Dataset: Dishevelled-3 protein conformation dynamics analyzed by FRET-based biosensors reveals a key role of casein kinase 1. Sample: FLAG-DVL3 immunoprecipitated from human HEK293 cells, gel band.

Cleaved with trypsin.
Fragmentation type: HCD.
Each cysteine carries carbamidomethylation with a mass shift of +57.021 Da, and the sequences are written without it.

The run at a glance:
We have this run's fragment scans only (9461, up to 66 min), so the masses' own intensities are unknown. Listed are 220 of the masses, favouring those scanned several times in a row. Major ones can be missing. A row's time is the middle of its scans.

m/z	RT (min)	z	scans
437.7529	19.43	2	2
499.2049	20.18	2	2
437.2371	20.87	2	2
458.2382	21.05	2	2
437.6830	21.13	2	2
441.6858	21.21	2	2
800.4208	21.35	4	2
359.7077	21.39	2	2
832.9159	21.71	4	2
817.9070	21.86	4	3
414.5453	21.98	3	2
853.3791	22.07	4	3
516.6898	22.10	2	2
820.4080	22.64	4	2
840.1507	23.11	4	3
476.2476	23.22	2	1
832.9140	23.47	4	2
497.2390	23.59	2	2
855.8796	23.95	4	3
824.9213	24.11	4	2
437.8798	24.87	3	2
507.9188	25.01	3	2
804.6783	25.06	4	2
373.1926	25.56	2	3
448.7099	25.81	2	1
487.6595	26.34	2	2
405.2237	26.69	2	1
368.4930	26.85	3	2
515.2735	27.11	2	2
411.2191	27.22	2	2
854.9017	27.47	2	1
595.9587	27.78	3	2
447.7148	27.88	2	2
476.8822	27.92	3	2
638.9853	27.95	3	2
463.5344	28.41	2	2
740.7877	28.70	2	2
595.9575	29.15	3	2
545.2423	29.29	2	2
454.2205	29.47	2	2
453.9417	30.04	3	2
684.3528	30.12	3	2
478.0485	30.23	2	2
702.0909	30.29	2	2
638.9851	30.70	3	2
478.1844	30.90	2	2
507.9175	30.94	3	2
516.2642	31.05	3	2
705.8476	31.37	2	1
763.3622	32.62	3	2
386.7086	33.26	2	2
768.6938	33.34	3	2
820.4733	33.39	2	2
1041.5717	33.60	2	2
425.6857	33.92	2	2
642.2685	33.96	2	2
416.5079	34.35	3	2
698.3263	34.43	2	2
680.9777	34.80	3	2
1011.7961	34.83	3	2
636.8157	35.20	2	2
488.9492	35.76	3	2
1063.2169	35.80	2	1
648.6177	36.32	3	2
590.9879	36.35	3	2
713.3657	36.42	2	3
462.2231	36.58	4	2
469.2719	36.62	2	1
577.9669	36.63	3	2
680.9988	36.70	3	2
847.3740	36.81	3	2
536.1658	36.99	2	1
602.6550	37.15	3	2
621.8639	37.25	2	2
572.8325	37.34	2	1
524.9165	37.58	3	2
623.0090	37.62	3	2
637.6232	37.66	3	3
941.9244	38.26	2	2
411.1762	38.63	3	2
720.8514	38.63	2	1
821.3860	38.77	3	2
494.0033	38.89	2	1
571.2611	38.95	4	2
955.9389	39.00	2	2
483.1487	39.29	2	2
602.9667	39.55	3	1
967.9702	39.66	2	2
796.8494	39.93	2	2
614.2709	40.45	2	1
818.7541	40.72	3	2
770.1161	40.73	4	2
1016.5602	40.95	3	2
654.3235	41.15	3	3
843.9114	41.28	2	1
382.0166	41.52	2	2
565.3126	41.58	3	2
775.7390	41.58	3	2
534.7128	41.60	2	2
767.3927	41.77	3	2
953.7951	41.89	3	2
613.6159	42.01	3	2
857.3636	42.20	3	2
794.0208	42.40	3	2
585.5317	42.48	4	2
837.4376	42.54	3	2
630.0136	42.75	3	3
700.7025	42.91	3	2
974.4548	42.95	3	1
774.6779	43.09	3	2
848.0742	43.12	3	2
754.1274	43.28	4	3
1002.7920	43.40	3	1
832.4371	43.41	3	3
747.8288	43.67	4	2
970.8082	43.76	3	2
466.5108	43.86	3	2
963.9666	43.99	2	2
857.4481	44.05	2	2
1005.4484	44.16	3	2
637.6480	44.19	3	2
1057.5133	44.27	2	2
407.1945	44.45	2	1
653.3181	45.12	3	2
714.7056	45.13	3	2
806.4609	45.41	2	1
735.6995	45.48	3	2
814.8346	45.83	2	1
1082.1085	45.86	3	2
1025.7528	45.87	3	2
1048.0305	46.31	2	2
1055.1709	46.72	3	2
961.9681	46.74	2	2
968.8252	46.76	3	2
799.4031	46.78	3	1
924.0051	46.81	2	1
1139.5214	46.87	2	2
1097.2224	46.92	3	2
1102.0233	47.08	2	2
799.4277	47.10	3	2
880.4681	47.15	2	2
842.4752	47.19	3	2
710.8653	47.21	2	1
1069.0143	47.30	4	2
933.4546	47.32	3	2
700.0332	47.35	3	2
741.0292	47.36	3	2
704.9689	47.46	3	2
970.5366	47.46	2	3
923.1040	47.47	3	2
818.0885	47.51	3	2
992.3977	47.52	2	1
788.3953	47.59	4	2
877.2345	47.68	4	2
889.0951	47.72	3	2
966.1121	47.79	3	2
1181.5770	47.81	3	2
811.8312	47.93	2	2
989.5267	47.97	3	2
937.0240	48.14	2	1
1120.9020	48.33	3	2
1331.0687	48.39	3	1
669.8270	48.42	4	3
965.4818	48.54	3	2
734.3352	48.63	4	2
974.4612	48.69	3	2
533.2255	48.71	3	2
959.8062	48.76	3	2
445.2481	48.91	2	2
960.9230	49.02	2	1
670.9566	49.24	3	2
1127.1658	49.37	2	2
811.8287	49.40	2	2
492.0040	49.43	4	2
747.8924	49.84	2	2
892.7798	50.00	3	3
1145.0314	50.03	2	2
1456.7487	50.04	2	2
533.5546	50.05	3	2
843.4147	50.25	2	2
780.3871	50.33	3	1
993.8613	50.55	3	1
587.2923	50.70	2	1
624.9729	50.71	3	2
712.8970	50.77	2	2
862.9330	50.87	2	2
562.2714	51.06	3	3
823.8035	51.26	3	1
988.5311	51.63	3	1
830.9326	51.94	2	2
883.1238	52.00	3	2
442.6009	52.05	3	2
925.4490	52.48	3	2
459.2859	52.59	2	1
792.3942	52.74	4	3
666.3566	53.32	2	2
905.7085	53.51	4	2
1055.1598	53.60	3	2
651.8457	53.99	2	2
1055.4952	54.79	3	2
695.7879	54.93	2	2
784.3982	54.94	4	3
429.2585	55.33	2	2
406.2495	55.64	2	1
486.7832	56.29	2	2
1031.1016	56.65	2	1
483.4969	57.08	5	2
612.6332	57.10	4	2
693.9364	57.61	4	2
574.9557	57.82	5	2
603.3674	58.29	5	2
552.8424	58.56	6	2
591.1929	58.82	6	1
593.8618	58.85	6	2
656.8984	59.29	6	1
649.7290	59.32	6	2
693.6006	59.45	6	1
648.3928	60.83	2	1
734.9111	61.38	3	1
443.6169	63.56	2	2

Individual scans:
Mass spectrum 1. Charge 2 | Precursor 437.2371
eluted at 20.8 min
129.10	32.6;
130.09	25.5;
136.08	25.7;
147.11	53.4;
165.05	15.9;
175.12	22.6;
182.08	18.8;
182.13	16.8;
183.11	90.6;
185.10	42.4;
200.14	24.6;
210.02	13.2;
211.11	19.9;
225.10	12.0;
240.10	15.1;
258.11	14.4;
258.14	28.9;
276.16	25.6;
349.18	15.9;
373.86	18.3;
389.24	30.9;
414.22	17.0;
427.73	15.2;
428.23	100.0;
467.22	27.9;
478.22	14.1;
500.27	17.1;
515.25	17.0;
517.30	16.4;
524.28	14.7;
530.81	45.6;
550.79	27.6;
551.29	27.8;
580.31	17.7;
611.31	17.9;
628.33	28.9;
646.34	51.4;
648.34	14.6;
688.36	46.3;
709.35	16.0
Possible identities: {"QVEQLEK": "high"}
Source protein: Eukaryotic translation initiation factor 3 subunit A (EIF3A, Q14152)
Peak assignments: y1-H2O 129.10, y1-NH3 130.09, y1 147.11, a2 200.14, b2-NH3 211.11, EQ-H2O internal 240.10, EQ internal 258.11, y2-H2O 258.14, y2 276.16, y3 389.24, prec-H2O^2+ 428.23, b4-H2O 467.22, y4-NH3 500.27, y4 517.30, b5-H2O 580.31, y5-H2O 628.33, y5 646.34, b6-H2O 709.35

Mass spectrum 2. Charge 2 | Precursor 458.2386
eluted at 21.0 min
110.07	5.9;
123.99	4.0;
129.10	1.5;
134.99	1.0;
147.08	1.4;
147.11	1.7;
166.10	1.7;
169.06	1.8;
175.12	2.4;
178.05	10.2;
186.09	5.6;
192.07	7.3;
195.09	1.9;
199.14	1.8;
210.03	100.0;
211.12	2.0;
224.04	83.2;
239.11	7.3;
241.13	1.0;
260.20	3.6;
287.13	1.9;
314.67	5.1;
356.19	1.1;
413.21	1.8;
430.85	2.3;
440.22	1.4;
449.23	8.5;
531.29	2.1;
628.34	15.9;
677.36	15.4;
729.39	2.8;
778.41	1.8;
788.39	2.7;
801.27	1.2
Possible identities: {"HTPLYER": "fairly high"}
Source protein: Constitutive coactivator of PPAR-gamma-like protein 1 (FAM120A, Q9NZB2) (or a close relative)
Peak assignments: H immonium 110.07, y1 175.12, a2 211.12, b2 239.11, y2-NH3 287.13, prec-H2O^2+ 449.23, y5 677.36, y6 778.41

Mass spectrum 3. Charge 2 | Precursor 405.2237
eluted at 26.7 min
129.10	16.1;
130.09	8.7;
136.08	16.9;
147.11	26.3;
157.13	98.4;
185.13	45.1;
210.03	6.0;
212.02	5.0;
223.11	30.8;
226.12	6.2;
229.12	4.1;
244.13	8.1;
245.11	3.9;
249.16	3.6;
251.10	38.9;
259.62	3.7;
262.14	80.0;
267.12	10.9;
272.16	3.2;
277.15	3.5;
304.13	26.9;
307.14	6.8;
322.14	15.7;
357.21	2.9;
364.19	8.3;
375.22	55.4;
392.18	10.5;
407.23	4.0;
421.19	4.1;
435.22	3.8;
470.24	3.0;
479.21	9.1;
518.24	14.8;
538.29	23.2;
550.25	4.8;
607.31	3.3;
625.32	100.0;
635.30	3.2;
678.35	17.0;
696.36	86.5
Possible identities: {"LASYLDK": "high"}
Source protein: Keratin, type I cytoskeletal 10 (KRT10, P13645) (or a close relative), a common contaminant
Peak assignments: y1-H2O 129.10, y1-NH3 130.09, Y immonium 136.08, y1 147.11, a2 157.13, b2 185.13, SY-CO internal 223.11, LD internal 229.12, y2-H2O 244.13, y2-NH3 245.11, YL-CO internal 249.16, SY internal 251.10, y2 262.14, b3 272.16, YL internal 277.15, ASY-H2O internal 304.13, ASY internal 322.14, y3-H2O 357.21, SYL internal 364.19, y3 375.22, YLD internal 392.18, a4 407.23, b4 435.22, SYLD internal 479.21, y4 538.29, y5-H2O 607.31, y5 625.32, y6-H2O 678.35, y6 696.36

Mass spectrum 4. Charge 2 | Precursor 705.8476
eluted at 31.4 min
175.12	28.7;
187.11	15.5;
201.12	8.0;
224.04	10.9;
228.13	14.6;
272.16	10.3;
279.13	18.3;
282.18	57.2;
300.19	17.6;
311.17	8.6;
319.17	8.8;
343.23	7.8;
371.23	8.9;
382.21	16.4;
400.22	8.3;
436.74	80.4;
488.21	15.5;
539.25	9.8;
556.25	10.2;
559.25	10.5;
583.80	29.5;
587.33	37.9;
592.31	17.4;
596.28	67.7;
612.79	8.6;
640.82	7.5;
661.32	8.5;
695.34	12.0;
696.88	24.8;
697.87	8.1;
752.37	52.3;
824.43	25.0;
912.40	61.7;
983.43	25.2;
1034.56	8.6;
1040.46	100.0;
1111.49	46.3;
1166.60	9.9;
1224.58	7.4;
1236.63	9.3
Possible identities: {"VSLAGACGVGGYGSR": "fairly high"}
Source protein: Keratin, type II cytoskeletal 5 (KRT5, P13647) (or a close relative), a common contaminant
Peak assignments: y1 175.12, b2 187.11, SL internal 201.12, SLA internal 272.16, b3-H2O 282.18, b3 300.19, y3 319.17, a4 343.23, b4 371.23, y5 539.25, y12^2+ 556.25, y6 596.28, y13^2+ 612.79, y8 752.37, y9 912.40, y10 983.43, y11 1040.46, y12 1111.49, y13 1224.58

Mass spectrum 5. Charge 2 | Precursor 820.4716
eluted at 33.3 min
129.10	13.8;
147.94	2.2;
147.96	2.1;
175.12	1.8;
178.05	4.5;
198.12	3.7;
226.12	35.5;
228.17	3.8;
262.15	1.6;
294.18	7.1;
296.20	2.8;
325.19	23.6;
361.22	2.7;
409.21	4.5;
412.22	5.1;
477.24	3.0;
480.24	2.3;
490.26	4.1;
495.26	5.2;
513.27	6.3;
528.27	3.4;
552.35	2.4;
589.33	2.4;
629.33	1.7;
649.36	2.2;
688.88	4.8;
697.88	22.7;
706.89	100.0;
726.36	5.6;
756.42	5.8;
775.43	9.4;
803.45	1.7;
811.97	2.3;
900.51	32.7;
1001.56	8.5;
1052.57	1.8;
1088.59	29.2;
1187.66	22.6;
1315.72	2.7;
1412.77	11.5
Possible identities: {"KVPQVSTPTLVEVSR": "high"}
Source protein: Albumin (ALB, P02769, Bos taurus), a common contaminant
Peak assignments: y1 175.12, PQ-CO internal 198.12, PQ internal 226.12, b2 228.17, y2 262.15, VPQ internal 325.19, y3 361.22, PQVS internal 412.22, y4 490.26, PQVST internal 513.27, b5 552.35, y5 589.33, y12-H2O^2+ 649.36, y13-H2O^2+ 697.88, y13^2+ 706.89, y14^2+ 756.42, prec-NH3^2+ 811.97, y8 900.51, y9 1001.56, y10 1088.59, y11 1187.66, y12 1315.72, y13 1412.77

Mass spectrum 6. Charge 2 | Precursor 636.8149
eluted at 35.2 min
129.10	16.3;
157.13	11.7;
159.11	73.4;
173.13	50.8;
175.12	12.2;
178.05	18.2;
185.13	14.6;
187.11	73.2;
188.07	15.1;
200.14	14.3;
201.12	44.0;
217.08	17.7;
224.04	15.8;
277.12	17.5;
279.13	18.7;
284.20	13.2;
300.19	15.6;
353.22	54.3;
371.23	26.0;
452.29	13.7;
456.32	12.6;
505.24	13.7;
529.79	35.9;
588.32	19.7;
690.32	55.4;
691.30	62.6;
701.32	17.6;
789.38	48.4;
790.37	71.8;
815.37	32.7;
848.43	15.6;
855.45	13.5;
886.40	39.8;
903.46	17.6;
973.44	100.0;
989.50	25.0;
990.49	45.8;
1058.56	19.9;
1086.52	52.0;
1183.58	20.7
Possible identities: {"SVLSANSEYFR": "high"}
Source protein: Zinc finger and BTB domain-containing protein 11 (ZBTB11, O95625)
Peak assignments: a2 159.11, y1 175.12, b2 187.11, b3 300.19, VLSA internal 371.23, y5 701.32, y6 815.37, y7 886.40, y8 973.44, y9 1086.52

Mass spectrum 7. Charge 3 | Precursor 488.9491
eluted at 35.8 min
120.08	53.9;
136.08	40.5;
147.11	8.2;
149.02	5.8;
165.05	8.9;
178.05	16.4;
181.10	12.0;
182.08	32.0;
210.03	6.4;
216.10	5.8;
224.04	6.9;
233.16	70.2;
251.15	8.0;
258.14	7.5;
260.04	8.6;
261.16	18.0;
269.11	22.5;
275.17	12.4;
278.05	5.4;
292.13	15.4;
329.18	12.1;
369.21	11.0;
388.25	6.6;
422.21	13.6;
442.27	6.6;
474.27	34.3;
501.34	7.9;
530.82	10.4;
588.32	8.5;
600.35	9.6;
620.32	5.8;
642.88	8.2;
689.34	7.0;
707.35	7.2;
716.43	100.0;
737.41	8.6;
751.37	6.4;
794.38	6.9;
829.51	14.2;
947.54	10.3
Possible identities: {"YQILPLHSQIPR": "fairly high"}
Source protein: ATP-dependent RNA helicase A (DHX9, Q08211)
Peak assignments: Y immonium 136.08, b2 292.13, SQI internal 329.18, y6^2+ 369.21, y8^2+ 474.27, y9^2+ 530.82, y5 600.35, y11-NH3^2+ 642.88, y6 737.41, y8 947.54

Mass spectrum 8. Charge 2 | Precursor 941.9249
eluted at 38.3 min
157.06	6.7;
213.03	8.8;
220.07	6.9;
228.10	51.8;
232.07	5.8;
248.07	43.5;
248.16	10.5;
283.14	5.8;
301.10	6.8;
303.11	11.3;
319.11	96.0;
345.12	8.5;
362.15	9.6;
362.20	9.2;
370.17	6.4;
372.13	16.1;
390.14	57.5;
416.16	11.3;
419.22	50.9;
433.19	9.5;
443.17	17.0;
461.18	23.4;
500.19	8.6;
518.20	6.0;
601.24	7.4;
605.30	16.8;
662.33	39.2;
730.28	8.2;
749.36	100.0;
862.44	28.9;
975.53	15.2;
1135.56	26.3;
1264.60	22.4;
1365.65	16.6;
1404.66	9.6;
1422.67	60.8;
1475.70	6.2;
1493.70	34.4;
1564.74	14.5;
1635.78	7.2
Possible identities: {"SCAAAGTECLISGWGNTK": "high"}
Source protein: Trypsin (P00761, Sus scrofa), a common contaminant
Peak assignments: a2 220.07, CA internal 232.07, b2 248.07, y2 248.16, b3-H2O 301.10, CAA internal 303.11, b3 319.11, a4 362.15, y3 362.20, b4-H2O 372.13, b4 390.14, y4 419.22, a5 433.19, b5-H2O 443.17, b5 461.18, b6-H2O 500.19, b6 518.20, b7-H2O 601.24, y5 605.30, y6 662.33, b8-H2O 730.28, y7 749.36, y8 862.44, y9 975.53, y10 1135.56, y11 1264.60, y12 1365.65, y13-H2O 1404.66, y13 1422.67, y14-H2O 1475.70, y14 1493.70, y15 1564.74, y16 1635.78

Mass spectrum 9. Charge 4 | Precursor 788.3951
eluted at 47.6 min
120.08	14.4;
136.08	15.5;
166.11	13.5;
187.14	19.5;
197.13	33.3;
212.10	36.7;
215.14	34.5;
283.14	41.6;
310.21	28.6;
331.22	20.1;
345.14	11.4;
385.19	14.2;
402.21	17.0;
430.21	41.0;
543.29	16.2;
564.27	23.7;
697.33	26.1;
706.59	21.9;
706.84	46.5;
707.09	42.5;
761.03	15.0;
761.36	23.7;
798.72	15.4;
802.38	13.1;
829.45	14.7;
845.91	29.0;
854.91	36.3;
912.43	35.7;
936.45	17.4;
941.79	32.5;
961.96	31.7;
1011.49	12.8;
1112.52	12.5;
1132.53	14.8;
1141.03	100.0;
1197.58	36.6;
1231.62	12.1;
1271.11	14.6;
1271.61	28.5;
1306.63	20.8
Possible identities: {"ITIPNAFIGSDVVDW(ox)LYHNVEGFTDRR": "medium"}
Source protein: Segment polarity protein dishevelled homolog DVL-3 (DVL3, Q92997), if the peptide is right
Peak assignments: F immonium 120.08, Y immonium 136.08, y2^2+ 166.11, a2 187.14, b2-H2O 197.13, PN internal 212.10, b2 215.14, PNA internal 283.14, b3-H2O 310.21, y2 331.22, PNAF internal 430.21, PNAFI internal 543.29, y11^2+ 697.33, y24^4+ 706.59, y24^4+ iso1 706.84, y24^4+ iso2 707.09, y19^3+ 761.03, y19^3+ iso1 761.36, y20^3+ 798.72, y13-H2O^2+ 845.91, y13^2+ 854.91, y14^2+ 912.43, y24^3+ 941.79, y15^2+ 961.96, y16^2+ 1011.49, y18^2+ 1112.52, y19^2+ 1141.03, y20^2+ 1197.58, y21^2+ 1271.11, y21^2+ iso1 1271.61, y22^2+ 1306.63

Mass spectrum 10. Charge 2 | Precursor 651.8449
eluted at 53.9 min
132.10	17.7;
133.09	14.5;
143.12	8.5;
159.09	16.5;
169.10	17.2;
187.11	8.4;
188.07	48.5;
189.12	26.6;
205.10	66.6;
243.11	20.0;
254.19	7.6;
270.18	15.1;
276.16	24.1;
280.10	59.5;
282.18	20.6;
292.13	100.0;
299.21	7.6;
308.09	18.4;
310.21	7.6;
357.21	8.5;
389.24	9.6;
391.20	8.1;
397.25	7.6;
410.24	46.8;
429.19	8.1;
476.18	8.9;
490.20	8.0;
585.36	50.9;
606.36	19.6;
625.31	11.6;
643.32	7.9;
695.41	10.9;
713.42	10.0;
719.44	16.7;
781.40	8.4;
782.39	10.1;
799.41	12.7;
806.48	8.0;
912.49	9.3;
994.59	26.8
Possible identities: {"NGAWTLVGIVSW": "high"}
Source protein: Chymotrypsinogen A (P00766, Bos taurus), a common contaminant
Peak assignments: W immonium 159.09, y1 205.10, b3 243.11, LVG internal 270.18, y2 292.13, GIVS internal 357.21, y3 391.20, b4 429.19, b6-H2O 625.31, b6 643.32, b8-H2O 781.40, b8 799.41, b9 912.49

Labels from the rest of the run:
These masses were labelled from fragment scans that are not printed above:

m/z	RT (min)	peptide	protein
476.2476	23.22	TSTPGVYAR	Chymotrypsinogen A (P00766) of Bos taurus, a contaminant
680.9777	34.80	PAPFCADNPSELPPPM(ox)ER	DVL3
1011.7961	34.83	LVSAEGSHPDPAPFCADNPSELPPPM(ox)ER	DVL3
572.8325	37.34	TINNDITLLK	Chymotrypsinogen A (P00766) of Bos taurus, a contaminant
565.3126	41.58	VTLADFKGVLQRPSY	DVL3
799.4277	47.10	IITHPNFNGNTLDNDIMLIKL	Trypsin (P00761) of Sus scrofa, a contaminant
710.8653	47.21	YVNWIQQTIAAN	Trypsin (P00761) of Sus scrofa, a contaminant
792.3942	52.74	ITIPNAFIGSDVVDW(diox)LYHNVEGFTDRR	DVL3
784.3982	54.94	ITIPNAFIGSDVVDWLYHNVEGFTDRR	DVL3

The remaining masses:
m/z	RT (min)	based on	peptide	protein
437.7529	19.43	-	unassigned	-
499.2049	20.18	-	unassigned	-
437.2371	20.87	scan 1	QVEQLEK	EIF3A
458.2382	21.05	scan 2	HTPLYER	FAM120A (or a close relative)
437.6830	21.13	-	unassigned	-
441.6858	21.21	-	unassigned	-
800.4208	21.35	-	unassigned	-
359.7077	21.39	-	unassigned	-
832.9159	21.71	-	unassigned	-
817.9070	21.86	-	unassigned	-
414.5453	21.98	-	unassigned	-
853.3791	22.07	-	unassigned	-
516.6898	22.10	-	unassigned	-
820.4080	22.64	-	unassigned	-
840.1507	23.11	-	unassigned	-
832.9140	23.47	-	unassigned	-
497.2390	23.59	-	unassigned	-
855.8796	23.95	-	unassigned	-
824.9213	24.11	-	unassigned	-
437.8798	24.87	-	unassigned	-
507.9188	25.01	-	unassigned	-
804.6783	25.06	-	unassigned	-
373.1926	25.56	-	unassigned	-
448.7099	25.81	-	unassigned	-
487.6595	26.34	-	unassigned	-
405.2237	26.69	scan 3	LASYLDK	KRT10 (or a close relative), a contaminant
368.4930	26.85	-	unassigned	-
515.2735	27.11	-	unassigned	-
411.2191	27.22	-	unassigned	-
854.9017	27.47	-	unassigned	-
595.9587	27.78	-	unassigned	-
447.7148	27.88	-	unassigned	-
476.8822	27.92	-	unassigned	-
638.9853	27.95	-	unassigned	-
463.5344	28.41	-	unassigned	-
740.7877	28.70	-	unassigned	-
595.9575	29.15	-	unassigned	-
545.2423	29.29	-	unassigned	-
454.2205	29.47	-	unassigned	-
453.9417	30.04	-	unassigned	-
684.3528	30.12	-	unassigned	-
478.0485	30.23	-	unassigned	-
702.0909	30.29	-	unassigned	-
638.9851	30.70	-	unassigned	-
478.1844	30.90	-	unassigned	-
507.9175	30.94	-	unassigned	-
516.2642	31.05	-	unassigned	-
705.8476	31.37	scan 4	VSLAGACGVGGYGSR	KRT5 (or a close relative), a contaminant
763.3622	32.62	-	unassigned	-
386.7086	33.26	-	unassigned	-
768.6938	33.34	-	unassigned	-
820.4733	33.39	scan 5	KVPQVSTPTLVEVSR	ALB of Bos taurus, a contaminant
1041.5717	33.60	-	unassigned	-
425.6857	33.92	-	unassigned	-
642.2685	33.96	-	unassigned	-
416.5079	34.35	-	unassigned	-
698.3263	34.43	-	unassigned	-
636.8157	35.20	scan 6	SVLSANSEYFR	ZBTB11
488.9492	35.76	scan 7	YQILPLHSQIPR	DHX9
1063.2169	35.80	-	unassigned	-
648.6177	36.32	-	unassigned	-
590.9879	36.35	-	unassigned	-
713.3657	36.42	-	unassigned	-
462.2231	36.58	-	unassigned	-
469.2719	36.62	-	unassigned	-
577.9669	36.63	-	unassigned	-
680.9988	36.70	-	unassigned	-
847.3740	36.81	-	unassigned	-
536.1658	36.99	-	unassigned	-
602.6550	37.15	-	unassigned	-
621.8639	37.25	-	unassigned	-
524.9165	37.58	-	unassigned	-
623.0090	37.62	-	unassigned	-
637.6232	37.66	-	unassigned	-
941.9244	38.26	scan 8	SCAAAGTECLISGWGNTK	Trypsin (P00761) of Sus scrofa, a contaminant
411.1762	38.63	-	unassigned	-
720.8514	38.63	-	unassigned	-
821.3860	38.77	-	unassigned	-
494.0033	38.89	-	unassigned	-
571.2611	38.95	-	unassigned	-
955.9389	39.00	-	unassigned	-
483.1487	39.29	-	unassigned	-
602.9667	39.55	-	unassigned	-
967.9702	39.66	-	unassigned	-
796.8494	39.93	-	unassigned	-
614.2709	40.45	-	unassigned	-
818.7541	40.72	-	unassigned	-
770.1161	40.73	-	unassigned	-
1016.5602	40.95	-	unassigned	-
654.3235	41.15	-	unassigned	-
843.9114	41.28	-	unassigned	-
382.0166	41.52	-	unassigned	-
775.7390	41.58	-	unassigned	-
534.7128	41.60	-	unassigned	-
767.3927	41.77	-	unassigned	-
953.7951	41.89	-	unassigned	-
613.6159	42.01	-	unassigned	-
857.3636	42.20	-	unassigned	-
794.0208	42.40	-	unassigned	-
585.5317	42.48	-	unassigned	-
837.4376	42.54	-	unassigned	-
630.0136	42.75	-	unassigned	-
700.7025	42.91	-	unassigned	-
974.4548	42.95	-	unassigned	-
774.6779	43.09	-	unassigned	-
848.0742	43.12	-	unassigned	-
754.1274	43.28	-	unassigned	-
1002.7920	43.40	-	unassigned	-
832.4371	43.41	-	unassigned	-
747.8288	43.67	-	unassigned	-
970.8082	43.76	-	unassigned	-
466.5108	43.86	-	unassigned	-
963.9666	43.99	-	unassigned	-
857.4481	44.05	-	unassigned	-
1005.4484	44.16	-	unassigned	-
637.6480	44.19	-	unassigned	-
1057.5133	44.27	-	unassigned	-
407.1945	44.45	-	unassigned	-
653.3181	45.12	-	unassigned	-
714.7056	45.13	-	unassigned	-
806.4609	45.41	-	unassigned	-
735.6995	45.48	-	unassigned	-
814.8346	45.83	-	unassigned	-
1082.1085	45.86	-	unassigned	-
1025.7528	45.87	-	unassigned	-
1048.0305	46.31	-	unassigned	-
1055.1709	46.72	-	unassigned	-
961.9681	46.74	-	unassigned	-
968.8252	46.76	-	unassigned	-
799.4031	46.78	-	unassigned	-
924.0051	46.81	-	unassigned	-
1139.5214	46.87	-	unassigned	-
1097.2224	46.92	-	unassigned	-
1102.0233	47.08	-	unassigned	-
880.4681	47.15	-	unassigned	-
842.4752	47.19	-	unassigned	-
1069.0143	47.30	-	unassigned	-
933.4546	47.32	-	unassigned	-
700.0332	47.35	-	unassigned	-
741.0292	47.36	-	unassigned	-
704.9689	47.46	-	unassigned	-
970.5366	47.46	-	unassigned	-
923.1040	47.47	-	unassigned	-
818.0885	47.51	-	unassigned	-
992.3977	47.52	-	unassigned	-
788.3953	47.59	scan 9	ITIPNAFIGSDVVDW(ox)LYHNVEGFTDRR (uncertain)	DVL3, if the peptide is right
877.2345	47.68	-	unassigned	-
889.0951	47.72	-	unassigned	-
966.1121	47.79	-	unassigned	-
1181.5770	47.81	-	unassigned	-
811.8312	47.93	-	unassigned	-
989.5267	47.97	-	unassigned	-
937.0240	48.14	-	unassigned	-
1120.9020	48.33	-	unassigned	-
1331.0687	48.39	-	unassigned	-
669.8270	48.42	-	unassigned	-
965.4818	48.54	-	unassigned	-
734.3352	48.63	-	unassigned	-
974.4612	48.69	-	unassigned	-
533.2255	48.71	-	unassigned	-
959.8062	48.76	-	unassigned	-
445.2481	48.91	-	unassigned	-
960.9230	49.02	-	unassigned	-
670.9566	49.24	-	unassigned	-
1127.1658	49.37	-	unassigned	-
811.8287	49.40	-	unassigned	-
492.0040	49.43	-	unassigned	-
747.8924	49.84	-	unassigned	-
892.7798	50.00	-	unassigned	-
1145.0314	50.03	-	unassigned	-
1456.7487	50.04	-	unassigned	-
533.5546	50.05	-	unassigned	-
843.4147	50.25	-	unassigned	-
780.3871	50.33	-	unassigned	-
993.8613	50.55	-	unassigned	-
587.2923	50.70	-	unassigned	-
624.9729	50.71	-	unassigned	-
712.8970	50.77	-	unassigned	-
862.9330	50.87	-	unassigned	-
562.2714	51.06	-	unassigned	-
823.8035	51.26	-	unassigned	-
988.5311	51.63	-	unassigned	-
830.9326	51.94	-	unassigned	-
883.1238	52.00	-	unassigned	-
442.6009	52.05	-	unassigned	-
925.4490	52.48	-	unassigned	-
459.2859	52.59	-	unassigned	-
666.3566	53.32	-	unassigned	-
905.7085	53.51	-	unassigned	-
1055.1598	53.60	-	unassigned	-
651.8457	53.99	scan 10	NGAWTLVGIVSW	Chymotrypsinogen A (P00766) of Bos taurus, a contaminant
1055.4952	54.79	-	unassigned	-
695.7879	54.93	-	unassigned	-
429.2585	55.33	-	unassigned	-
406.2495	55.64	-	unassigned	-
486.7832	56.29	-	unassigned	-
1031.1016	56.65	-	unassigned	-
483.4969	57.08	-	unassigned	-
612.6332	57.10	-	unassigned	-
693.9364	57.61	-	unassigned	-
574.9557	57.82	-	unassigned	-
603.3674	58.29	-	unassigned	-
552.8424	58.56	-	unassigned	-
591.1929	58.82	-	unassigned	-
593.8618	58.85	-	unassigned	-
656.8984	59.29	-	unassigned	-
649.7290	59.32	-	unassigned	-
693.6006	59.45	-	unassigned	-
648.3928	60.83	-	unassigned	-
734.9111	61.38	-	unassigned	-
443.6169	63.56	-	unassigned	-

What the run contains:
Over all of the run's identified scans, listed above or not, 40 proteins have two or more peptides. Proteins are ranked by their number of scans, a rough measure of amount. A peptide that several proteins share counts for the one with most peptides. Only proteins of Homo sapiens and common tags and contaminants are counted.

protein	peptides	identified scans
Segment polarity protein dishevelled homolog DVL-3 (DVL3, Q92997)	103	317
Trypsin (P00761, Sus scrofa), a common contaminant	38	92
Chymotrypsinogen A (P00766, Bos taurus), a common contaminant	33	88
Keratin, type I cytoskeletal 10 (KRT10, P13645), a common contaminant	45	48
Keratin, type II cytoskeletal 1 (KRT1, P04264), a common contaminant	40	43
Keratin, type II cytoskeletal 2 epidermal (KRT2, P35908), a common contaminant	35	37
Albumin (ALB, P02769, Bos taurus), a common contaminant	26	28
Ataxin-2-like protein (ATXN2L, Q8WWM7)	21	21
Keratin, type I cytoskeletal 9 (KRT9, P35527), a common contaminant	14	17
Constitutive coactivator of PPAR-gamma-like protein 1 (FAM120A, Q9NZB2)	12	13
Eukaryotic translation initiation factor 3 subunit A (EIF3A, Q14152)	10	10
Insulin receptor substrate 4 (IRS4, O14654)	10	10
RNA helicase aquarius (AQR, O60306)	10	10
Pre-mRNA-processing factor 40 homolog A (PRPF40A, O75400)	9	9
Keratin, type II cytoskeletal 5 (KRT5, P13647), a common contaminant	6	6
Keratin, type I cytoskeletal 14 (KRT14, P02533) (or a close relative), a common contaminant	6	6
Alpha-S1-casein (CSN1S1, P02662, Bos taurus), a common contaminant	6	6
RNA-binding protein 15 (RBM15, Q96T37)	5	5
Pleckstrin homology domain-containing family A member 5 (PLEKHA5, Q9HAU0)	5	5
Statherin (STATH, P02808)	4	4
Keratin, type II cytoskeletal 6A (KRT6A, P02538) (or a close relative), a common contaminant	4	4
Coatomer subunit alpha (COPA, P53621)	4	4
Mitogen-activated protein kinase kinase kinase kinase 4 (MAP4K4, O95819)	4	4
Casein kinase I isoform delta (CSNK1D, P48730) (or a close relative)	3	4
DNA mismatch repair protein Msh6 (MSH6, P52701)	3	3
Structural maintenance of chromosomes protein 4 (SMC4, Q9NTJ3)	3	3
Heat shock 70 kDa protein 1-like (HSPA1L, P34931) (or a close relative)	3	3
MAP7 domain-containing protein 1 (MAP7D1, Q3KQU3)	3	3
Ubiquitin-ribosomal protein eL40 fusion protein (UBA52, P62987) (or a close relative)	3	3
Splicing factor 3B subunit 2 (SF3B2, Q13435)	3	3
SAFB-like transcription modulator (SLTM, Q9NWH9)	3	3
Structural maintenance of chromosomes protein 1A (SMC1A, Q14683)	3	3
Clathrin heavy chain 1 (CLTC, Q00610)	3	3
Beta-casein (CSN2, P02666, Bos taurus), a common contaminant	3	3
ATP-dependent RNA helicase A (DHX9, Q08211)	2	3
Zinc finger and BTB domain-containing protein 11 (ZBTB11, O95625)	2	3
Dermcidin (DCD, P81605), a common contaminant	2	2
Slit homolog 2 protein (SLIT2, O94813)	2	2
Alpha-S2-casein (CSN1S2, P02663, Bos taurus), a common contaminant	2	2
Beta-lactoglobulin (LGB, P02754, Bos taurus), a common contaminant	2	2